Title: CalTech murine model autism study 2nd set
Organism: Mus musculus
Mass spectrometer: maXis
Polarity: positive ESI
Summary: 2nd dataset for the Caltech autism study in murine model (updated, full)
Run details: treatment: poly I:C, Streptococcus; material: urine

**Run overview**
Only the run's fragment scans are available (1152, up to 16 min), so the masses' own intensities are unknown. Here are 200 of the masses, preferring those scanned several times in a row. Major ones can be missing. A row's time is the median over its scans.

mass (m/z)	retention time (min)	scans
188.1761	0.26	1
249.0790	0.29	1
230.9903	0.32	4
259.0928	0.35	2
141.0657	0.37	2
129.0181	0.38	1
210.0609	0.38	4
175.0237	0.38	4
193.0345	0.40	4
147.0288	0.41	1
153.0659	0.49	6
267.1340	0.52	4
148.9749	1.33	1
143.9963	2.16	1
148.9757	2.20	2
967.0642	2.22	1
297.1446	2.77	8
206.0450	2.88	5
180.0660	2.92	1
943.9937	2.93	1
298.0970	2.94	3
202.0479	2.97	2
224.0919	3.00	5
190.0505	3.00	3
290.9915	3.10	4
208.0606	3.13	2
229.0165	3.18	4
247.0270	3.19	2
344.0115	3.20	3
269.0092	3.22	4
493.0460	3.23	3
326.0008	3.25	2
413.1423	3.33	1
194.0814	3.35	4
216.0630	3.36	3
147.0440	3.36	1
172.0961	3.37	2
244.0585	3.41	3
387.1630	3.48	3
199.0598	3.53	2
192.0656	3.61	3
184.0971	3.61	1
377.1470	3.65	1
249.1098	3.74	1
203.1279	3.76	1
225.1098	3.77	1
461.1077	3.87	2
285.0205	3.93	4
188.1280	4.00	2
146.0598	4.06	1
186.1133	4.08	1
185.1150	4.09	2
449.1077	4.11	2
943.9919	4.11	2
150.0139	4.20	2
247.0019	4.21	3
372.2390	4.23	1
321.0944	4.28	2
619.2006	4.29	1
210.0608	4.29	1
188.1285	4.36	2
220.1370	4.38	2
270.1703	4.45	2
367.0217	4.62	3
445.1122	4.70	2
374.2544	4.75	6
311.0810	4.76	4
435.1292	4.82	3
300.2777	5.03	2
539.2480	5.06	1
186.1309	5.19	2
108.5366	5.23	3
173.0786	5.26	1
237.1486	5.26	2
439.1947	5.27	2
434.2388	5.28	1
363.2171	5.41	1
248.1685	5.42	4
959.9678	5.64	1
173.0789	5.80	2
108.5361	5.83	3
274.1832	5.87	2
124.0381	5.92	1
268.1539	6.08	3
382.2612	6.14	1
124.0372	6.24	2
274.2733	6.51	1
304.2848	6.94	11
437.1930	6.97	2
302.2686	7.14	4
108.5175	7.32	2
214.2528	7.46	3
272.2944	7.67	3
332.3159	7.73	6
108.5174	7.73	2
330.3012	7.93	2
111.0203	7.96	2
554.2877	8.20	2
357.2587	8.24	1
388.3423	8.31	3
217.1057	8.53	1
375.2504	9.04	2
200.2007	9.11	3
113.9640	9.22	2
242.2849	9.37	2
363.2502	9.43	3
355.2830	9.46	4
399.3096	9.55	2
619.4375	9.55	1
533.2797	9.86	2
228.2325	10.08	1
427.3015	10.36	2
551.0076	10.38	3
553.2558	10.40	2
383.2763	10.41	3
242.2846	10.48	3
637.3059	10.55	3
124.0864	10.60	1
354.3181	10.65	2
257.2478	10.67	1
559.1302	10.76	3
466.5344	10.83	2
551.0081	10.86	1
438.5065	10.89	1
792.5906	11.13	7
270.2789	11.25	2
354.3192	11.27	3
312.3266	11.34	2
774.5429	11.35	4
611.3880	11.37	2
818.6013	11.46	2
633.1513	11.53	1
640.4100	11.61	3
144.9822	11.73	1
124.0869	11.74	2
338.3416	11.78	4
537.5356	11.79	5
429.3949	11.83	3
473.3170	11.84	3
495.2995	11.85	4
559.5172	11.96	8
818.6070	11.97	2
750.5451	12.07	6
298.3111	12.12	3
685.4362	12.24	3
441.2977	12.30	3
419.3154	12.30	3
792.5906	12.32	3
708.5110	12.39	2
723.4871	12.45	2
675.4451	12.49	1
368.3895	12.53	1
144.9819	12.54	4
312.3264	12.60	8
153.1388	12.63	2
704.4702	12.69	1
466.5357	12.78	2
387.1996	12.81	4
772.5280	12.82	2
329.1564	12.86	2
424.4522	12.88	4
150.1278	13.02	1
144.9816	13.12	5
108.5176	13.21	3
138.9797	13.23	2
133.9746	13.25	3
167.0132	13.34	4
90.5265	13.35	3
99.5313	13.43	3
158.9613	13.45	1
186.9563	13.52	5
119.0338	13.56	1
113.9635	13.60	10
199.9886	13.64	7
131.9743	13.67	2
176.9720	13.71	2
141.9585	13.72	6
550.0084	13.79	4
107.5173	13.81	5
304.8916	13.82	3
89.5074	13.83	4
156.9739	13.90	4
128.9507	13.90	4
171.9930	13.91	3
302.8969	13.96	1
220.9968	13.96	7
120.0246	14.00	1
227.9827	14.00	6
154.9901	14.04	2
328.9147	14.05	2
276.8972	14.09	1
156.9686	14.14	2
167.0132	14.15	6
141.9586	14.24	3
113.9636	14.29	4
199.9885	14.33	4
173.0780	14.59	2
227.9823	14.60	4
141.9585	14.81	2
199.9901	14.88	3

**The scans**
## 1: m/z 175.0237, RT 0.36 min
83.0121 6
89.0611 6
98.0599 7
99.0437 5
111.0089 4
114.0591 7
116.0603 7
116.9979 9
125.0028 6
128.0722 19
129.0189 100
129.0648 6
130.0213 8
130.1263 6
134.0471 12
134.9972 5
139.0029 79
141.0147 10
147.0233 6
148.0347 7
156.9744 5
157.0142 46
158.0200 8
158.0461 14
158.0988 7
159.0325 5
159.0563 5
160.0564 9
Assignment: Ion C6H7O6+, likely [M+H]+ of C6H6O6; structure open. This scan alone may not settle the call. (p = 0.87)

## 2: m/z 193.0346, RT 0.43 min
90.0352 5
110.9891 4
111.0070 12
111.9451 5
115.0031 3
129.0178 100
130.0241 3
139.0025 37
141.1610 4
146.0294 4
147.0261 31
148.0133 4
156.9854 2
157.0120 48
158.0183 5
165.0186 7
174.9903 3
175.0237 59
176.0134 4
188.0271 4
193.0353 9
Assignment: Putatively Citric acid (C6H8O7, [M+H]+): O=C(O)CC(O)(CC(=O)O)C(=O)O

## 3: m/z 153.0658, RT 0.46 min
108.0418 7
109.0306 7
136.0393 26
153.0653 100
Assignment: Ion C7H9N2O2+, likely [M+H]+ of C7H8N2O2; structure open. (p = 0.96).
Possible structures for C7H8N2O2 [M+H]+ (probability):
- N1-Methyl-4-pyridone-3-carboxamide, Cn1ccc(=O)c(C(N)=O)c1, p=0.32
- 4-formyl-1,2-dihydropyridine-5-carboxamide, NC(=O)C1=CNCC=C1C=O, p=0.03
- not listed, p=0.65

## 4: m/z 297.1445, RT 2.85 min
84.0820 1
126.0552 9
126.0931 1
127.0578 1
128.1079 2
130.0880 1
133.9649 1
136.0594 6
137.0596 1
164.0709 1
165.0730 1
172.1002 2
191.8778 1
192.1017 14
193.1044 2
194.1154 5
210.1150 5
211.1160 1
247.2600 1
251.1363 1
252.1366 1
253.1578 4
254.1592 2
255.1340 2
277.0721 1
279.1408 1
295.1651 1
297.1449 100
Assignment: Ion C14H21N2O5+, likely [M+H]+ of C14H20N2O5; structure open. (p = 0.93). Class: Carboxylic acids and derivatives.
Possible structures for C14H20N2O5 [M+H]+ (probability):
- CC(=O)NC(CCCCn1cc(O)c(=O)cc1C)C(=O)O (in silico), p=0.13
- CC(=O)NC(CCCCn1ccc(=O)c(O)c1C)C(=O)O (in silico), p=0.04
- CC(=O)NC(CCCCn1c(C)cc(O)cc1=O)C(=O)O (in silico), p=0.03
- not listed, p=0.80

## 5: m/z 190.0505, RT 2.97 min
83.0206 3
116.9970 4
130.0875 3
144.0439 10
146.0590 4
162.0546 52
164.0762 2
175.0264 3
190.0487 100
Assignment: Ion C10H8NO3+, likely [M+H]+ of C10H7NO3; structure open. (p = 0.96) Class: Quinolines and derivatives.

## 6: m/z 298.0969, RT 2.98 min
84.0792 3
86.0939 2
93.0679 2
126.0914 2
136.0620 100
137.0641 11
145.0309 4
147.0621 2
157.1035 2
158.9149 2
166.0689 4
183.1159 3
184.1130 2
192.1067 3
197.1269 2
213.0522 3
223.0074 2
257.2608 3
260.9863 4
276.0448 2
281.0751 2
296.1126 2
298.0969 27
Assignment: Ion C11H16N5O3S+, likely [M+H]+ of C11H15N5O3S; structure open. (p = 0.90).
Possible structures for C11H15N5O3S [M+H]+ (probability):
- 5'-methylthioadenosine, CSCC1OC(n2cnc3c(N)ncnc32)C(O)C1O, p=0.24
- CSC1C(O)C(CO)OC1n1cnc2c(N)ncnc21, p=0.06
- CC1(n2cnc3c(N)ncnc32)OC(CO)C(O)C1S, p=0.04
- not listed, p=0.66

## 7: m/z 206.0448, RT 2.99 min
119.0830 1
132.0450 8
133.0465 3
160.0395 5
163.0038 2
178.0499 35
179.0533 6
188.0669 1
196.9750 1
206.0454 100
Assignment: Level 2: xanthurenic acid | C10H7NO4 | [M+H]+ | c1(C(=O)O)cc(=O)c2cccc(O)c2[nH]1

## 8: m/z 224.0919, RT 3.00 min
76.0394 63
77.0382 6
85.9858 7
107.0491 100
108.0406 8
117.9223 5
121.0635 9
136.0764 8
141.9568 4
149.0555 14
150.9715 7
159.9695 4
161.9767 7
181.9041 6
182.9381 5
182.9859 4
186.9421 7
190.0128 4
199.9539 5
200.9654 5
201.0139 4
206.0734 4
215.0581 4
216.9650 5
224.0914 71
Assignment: Ion C11H14NO4+, likely [M+H]+ of C11H13NO4; structure open. (p = 0.98).
Possible structures for C11H13NO4 [M+H]+ (probability):
- 2-[3-(4-hydroxyphenyl)propanoylamino]acetic acid, O=C(O)CNC(=O)CCc1ccc(O)cc1, p=0.46
- not listed, p=0.54

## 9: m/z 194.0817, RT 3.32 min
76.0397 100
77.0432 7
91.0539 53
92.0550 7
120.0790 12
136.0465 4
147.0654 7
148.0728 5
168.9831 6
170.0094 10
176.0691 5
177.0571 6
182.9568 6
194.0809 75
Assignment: Putatively Phenylacetylglycine (C10H11NO3, [M+H]+): O=C(O)CNC(=O)Cc1ccccc1. Belongs to Organic acids and derivatives > Carboxylic acids and derivatives.

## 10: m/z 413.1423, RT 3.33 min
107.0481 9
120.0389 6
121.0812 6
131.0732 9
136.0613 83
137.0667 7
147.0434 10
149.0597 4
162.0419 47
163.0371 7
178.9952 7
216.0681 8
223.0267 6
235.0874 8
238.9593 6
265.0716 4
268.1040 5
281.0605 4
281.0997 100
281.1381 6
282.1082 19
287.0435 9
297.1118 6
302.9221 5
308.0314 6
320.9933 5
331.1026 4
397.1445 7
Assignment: [M+H]+ of C15H20N6O8; best candidate, uncertain: N6-Threonylcarbamoyladenosine, CC(O)C(NC(=O)Nc1ncnc2c1ncn2C1OC(CO)C(O)C1O)C(=O)O. (p = 0.65). Class: Purine nucleosides.
Possible structures for C15H20N6O8 [M+H]+ (probability):
- N6-Threonylcarbamoyladenosine, CC(O)C(NC(=O)Nc1ncnc2c1ncn2C1OC(CO)C(O)C1O)C(=O)O, p=0.65
- CC(O)C(N)C(=O)OC(=O)Nc1ncnc2c1ncn2C1OC(CO)C(O)C1O, p=0.04
- CC(O)C(NC(=O)Nc1ncnc2c1ncn2C1(CO)OCC(O)C1O)C(=O)O, p=0.03
- not listed, p=0.28

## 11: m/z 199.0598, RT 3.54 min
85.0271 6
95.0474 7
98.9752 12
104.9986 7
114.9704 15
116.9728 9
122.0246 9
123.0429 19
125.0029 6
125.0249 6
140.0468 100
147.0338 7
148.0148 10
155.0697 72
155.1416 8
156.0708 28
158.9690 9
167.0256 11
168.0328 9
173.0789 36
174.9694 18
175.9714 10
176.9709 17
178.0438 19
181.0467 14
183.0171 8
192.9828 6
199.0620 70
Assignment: [M+H]+ of C9H10O5; best candidate, uncertain: Syringic acid, COc1cc(C(=O)O)cc(OC)c1O.

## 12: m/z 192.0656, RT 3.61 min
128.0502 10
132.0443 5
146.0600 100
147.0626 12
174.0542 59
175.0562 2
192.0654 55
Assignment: [M+H]+ of C10H9NO3; a weak lead is (2-oxo-2,3-dihydro-1H-indol-3-yl)acetic acid, O=C(O)CC1C(O)=Nc2ccccc21 or something close to it. (p = 0.69). Class: Indoles and derivatives.
Possible structures for C10H9NO3 [M+H]+ (probability):
- (2-oxo-2,3-dihydro-1H-indol-3-yl)acetic acid, O=C(O)CC1C(O)=Nc2ccccc21, p=0.39
- 4-hydroxy-1,2-dihydroquinoline-2-carboxylic acid, O=C(O)C1C=C(O)c2ccccc2N1, p=0.03
- not listed, p=0.58

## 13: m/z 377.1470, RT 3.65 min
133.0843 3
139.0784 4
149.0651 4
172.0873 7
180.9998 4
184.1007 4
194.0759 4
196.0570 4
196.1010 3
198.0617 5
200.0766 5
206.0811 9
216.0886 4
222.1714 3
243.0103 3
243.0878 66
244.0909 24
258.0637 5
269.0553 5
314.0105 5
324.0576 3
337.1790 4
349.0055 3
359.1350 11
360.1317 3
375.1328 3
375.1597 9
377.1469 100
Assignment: [M+H]+ of C17H20N4O6, probably Riboflavin, Cc1cc2nc3c(=O)[nH]c(=O)nc-3n(CC(O)C(O)C(O)CO)c2cc1C. (p = 0.80).
Possible structures for C17H20N4O6 [M+H]+ (probability):
- Riboflavin, Cc1cc2nc3c(=O)[nH]c(=O)nc-3n(CC(O)C(O)C(O)CO)c2cc1C, p=0.80
- Cc1ccc2c(nc3c(=O)[nH]c(=O)nc-3n2CC(O)C(O)C(O)CO)c1C, p=0.06
- Cc1cc2nc3[nH]c(=O)n(CC(O)C(O)C(O)CO)c(=O)c3nc2cc1C, p=0.04
- Cc1ccc2nc3c(=O)[nH]c(=O)nc-3n(CC(O)C(O)C(O)CO)c2c1C, p=0.04
- not listed, p=0.06

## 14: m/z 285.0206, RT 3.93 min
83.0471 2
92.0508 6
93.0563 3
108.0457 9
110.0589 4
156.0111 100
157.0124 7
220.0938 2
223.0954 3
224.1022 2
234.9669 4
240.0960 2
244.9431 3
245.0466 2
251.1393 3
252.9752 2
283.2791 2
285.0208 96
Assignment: [M+H]+ of C10H9ClN4O2S: Sulfachloropyridazine, Nc1ccc(S(=O)(=O)Nc2ccc(Cl)nn2)cc1, or an isomer much like it. (p = 0.91). Class: Benzene and substituted derivatives.
Possible structures for C10H9ClN4O2S [M+H]+ (probability):
- Sulfachloropyridazine, Nc1ccc(S(=O)(=O)Nc2ccc(Cl)nn2)cc1, p=0.44
- Sulfaclozine, Nc1ccc(S(=O)(=O)Nc2cncc(Cl)n2)cc1, p=0.04
- not listed, p=0.52

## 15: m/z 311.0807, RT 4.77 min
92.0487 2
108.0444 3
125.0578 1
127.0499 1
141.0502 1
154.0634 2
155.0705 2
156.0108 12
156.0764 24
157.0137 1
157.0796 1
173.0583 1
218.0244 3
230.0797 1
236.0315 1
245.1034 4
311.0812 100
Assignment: C12H14N4O4S, seen as [M+H]+. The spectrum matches Sulfadimethoxine, COc1cc(NS(=O)(=O)c2ccc(N)cc2)nc(OC)n1 (MSI level 2). The spectrum does not separate it from Sulfadoxine (COc1ncnc(NS(=O)(=O)c2ccc(N)cc2)c1OC).

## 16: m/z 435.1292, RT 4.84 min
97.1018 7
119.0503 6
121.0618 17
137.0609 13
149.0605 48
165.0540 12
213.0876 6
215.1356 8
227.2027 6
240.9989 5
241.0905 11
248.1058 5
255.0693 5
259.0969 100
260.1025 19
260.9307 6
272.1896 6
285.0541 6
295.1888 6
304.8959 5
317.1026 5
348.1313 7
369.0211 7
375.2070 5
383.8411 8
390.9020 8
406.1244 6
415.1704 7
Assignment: Ion C21H23O10+, likely [M+H]+ of C21H22O10; structure open. (p = 0.93).
Possible structures for C21H22O10 [M+H]+ (probability):
- CC(C(=O)c1ccc(OC2OC(C(=O)O)C(O)C(O)C2O)cc1O)c1ccc(O)cc1, p=0.21
- O=C(CCc1ccccc1O)c1cc(OC2OC(C(=O)O)C(O)C(O)C2O)ccc1O, p=0.06
- O=C(CCc1ccccc1O)c1cc(O)ccc1OC1OC(C(=O)O)C(O)C(O)C1O, p=0.04
- not listed, p=0.69

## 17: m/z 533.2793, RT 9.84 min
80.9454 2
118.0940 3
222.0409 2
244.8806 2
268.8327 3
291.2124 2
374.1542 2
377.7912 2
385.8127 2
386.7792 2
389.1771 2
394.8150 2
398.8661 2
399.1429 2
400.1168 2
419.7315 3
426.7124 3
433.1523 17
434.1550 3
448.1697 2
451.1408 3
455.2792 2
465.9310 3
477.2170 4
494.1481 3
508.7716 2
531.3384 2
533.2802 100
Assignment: Likely 2-Anilino-3-methyl-6-(dibutylamino)fluoran, CCCCN(CCCC)c1ccc2c(c1)Oc1cc(C)c(Nc3ccccc3)cc1C21OC(=O)c2ccccc21 or a close isomer (C35H36N2O3, [M+H]+).

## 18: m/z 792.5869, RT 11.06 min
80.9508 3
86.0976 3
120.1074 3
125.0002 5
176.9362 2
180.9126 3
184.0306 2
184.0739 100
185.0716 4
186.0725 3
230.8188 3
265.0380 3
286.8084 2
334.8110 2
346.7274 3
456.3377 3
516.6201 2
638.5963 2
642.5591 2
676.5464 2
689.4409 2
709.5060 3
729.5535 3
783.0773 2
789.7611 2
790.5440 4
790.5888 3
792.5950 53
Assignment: Level 3: PC O-38:6 | C46H82NO7P | [M+H]+. Only the total of carbons and double bonds is known.

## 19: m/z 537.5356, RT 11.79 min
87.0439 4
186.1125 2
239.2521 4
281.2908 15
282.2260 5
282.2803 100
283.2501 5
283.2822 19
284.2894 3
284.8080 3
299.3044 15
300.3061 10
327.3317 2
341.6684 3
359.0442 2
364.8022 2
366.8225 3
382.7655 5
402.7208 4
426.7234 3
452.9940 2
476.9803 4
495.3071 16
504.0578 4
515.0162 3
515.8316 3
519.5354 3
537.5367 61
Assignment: Ion C34H69N2O2+, likely [M+H]+ of C34H68N2O2; structure open. (p = 0.84). Class: Fatty Acyls.
Possible structures for C34H68N2O2 [M+H]+ (probability):
- N-[2-(hexadecanoylamino)ethyl]hexadecanamide, CCCCCCCCCCCCCCCC(=O)NCCNC(=O)CCCCCCCCCCCCCCC, p=0.55
- not listed, p=0.45

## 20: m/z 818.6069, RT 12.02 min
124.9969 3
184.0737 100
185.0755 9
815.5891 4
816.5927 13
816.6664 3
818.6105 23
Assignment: Level 3: PC O-40:7 | C48H84NO7P | [M+H]+. Sum composition; the individual chains are not resolved.

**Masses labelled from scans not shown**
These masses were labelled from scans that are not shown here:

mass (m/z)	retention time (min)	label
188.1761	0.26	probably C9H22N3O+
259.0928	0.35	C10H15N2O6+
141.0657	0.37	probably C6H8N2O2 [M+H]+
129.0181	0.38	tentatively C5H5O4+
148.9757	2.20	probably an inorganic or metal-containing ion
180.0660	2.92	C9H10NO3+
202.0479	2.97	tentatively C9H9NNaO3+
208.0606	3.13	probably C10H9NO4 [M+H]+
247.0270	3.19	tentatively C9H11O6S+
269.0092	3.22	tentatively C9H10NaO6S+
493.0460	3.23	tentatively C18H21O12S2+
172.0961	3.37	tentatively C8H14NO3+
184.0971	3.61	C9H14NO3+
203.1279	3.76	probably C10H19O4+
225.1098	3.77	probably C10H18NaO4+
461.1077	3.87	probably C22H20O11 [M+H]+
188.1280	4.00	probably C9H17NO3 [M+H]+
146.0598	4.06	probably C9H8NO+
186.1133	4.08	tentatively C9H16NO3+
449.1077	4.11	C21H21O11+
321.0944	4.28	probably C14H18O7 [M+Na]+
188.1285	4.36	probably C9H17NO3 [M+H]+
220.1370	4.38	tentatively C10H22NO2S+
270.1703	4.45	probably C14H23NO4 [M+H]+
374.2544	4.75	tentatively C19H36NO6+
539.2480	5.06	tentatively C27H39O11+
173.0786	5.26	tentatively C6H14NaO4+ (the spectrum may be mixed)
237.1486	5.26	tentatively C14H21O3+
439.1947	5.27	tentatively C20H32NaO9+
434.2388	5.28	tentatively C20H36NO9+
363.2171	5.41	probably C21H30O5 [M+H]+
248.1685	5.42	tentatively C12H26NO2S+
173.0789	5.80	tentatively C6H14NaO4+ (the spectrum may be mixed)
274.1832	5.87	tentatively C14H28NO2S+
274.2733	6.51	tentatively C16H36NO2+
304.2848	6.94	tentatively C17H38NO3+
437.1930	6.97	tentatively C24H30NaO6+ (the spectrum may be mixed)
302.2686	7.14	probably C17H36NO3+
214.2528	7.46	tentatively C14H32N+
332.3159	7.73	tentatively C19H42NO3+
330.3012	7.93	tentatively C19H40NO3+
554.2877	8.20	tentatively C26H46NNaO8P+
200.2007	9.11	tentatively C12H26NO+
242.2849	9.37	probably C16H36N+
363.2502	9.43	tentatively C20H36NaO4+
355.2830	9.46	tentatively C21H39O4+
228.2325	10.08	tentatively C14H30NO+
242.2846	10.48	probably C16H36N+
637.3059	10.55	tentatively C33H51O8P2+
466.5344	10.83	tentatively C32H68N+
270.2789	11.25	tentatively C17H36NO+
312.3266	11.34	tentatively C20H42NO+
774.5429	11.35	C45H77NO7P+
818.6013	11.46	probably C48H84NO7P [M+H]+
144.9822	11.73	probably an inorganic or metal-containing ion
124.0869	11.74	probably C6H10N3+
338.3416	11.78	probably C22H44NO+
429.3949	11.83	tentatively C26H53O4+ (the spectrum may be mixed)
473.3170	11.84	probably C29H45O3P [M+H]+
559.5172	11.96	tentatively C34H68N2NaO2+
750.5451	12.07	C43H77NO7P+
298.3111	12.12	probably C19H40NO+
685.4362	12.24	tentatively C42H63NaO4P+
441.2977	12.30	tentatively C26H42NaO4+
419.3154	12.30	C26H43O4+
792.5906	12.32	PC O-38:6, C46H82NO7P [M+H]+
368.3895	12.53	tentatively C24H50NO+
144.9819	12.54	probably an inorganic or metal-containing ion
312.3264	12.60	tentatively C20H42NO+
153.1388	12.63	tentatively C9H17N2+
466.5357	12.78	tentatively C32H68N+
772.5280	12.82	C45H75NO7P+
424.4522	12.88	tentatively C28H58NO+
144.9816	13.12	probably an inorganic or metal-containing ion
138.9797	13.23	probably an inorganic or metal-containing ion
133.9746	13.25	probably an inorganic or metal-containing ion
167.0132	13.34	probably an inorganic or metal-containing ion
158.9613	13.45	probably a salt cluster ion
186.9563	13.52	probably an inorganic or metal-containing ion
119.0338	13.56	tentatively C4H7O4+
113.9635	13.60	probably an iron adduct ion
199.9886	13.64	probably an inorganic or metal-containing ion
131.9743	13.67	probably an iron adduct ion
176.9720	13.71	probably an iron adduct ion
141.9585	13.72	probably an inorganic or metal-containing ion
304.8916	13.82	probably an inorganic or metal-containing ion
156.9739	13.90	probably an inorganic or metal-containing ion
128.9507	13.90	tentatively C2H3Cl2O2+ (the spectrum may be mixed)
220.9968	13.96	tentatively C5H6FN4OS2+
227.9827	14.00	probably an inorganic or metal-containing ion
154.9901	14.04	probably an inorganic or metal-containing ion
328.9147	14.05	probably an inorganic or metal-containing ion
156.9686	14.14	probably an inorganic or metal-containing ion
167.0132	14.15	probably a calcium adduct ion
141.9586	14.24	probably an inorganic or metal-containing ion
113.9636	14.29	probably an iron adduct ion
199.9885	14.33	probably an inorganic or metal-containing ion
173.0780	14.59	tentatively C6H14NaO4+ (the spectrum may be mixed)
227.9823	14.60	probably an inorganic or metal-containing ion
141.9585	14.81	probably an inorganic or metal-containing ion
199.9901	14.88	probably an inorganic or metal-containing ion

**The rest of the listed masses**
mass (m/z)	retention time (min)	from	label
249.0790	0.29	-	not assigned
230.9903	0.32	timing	probably [M+K]+ of the molecule that gives 193.0345 (putatively Citric acid)
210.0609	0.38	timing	probably [M+NH4]+ of the molecule that gives 193.0345 (putatively Citric acid)
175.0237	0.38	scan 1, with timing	probably [M+H-H2O]+ of the molecule that gives 193.0345 (putatively Citric acid)
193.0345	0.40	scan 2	putatively Citric acid, C6H8O7 [M+H]+
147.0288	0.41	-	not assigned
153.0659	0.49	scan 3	probably C7H8N2O2 [M+H]+
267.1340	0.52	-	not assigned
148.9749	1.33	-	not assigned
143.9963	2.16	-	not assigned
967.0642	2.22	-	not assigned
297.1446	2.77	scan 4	probably C14H20N2O5 [M+H]+
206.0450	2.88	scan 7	putatively xanthurenic acid, C10H7NO4 [M+H]+
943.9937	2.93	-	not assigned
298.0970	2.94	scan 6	probably C11H15N5O3S [M+H]+
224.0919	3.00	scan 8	probably C11H13NO4 [M+H]+
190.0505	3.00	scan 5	probably C10H7NO3 [M+H]+
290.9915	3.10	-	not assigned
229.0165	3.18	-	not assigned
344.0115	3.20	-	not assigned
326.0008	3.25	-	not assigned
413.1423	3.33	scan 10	tentatively N6-Threonylcarbamoyladenosine, C15H20N6O8 [M+H]+
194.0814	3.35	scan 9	putatively Phenylacetylglycine, C10H11NO3 [M+H]+
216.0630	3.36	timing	probably [M+Na]+ of the molecule that gives 194.0814 (putatively Phenylacetylglycine)
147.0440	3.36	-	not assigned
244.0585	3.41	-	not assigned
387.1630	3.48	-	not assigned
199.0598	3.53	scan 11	tentatively Syringic acid, C9H10O5 [M+H]+
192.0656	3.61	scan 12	tentatively (2-oxo-2,3-dihydro-1H-indol-3-yl)acetic acid or an isomer, C10H9NO3 [M+H]+
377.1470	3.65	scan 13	likely Riboflavin, C17H20N4O6 [M+H]+
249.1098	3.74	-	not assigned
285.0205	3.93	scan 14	Sulfachloropyridazine or an isomer, C10H9ClN4O2S [M+H]+, often an added standard
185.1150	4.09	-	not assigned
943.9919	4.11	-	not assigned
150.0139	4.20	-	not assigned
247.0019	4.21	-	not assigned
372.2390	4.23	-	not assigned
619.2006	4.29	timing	probably [2M+Na]+ of the molecule that gives 321.0944 (C14H18O7)
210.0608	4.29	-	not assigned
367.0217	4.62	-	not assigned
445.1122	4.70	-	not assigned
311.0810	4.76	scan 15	putatively Sulfadimethoxine or an isomer, C12H14N4O4S [M+H]+, often an added standard
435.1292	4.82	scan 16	probably C21H22O10 [M+H]+
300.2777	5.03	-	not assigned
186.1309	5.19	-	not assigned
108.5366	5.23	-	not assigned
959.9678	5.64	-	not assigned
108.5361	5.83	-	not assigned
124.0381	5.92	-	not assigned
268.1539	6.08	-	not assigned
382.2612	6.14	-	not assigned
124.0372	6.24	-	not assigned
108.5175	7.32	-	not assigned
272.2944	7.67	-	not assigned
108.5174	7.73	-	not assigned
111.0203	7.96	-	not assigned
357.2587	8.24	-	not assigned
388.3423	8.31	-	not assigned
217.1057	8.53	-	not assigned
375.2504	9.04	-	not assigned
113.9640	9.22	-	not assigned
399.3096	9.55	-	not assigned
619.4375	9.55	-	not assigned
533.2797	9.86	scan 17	likely 2-Anilino-3-methyl-6-(dibutylamino)fluoran or an isomer, C35H36N2O3 [M+H]+, usually a lab contaminant
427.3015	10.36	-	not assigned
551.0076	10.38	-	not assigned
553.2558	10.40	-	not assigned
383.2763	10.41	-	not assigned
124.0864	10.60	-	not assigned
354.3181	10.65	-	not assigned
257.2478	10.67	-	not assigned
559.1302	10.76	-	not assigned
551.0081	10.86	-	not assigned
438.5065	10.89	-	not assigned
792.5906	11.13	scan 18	PC O-38:6, C46H82NO7P [M+H]+
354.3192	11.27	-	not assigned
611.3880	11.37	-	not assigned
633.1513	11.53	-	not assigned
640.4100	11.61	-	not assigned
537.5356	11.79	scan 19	probably C34H68N2O2 [M+H]+
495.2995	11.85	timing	probably [M+Na]+ of the molecule that gives 473.3170 (C29H45O3P)
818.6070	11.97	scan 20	PC O-40:7, C48H84NO7P [M+H]+
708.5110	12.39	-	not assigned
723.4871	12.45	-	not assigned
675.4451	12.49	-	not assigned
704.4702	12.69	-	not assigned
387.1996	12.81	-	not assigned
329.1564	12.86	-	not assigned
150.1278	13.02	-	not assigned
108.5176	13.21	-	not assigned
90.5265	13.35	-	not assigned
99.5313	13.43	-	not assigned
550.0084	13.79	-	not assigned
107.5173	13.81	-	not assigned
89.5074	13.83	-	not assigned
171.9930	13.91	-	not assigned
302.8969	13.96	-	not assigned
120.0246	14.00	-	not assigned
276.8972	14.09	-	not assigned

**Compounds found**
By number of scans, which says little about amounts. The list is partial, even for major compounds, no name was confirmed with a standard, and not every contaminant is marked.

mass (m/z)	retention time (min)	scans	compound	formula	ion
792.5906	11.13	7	PC O-38:6	C46H82NO7P	[M+H]+
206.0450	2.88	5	putatively xanthurenic acid	C10H7NO4	[M+H]+
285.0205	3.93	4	Sulfachloropyridazine or an isomer, often an added standard	C10H9ClN4O2S	[M+H]+
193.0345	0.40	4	putatively Citric acid	C6H8O7	[M+H]+
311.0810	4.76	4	putatively Sulfadimethoxine or an isomer, often an added standard	C12H14N4O4S	[M+H]+
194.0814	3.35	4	putatively Phenylacetylglycine	C10H11NO3	[M+H]+
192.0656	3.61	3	tentatively (2-oxo-2,3-dihydro-1H-indol-3-yl)acetic acid or an isomer	C10H9NO3	[M+H]+
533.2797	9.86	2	likely 2-Anilino-3-methyl-6-(dibutylamino)fluoran or an isomer, usually a lab contaminant	C35H36N2O3	[M+H]+
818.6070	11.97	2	PC O-40:7	C48H84NO7P	[M+H]+
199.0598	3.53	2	tentatively Syringic acid	C9H10O5	[M+H]+
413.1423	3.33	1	tentatively N6-Threonylcarbamoyladenosine	C15H20N6O8	[M+H]+
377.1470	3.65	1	likely Riboflavin	C17H20N4O6	[M+H]+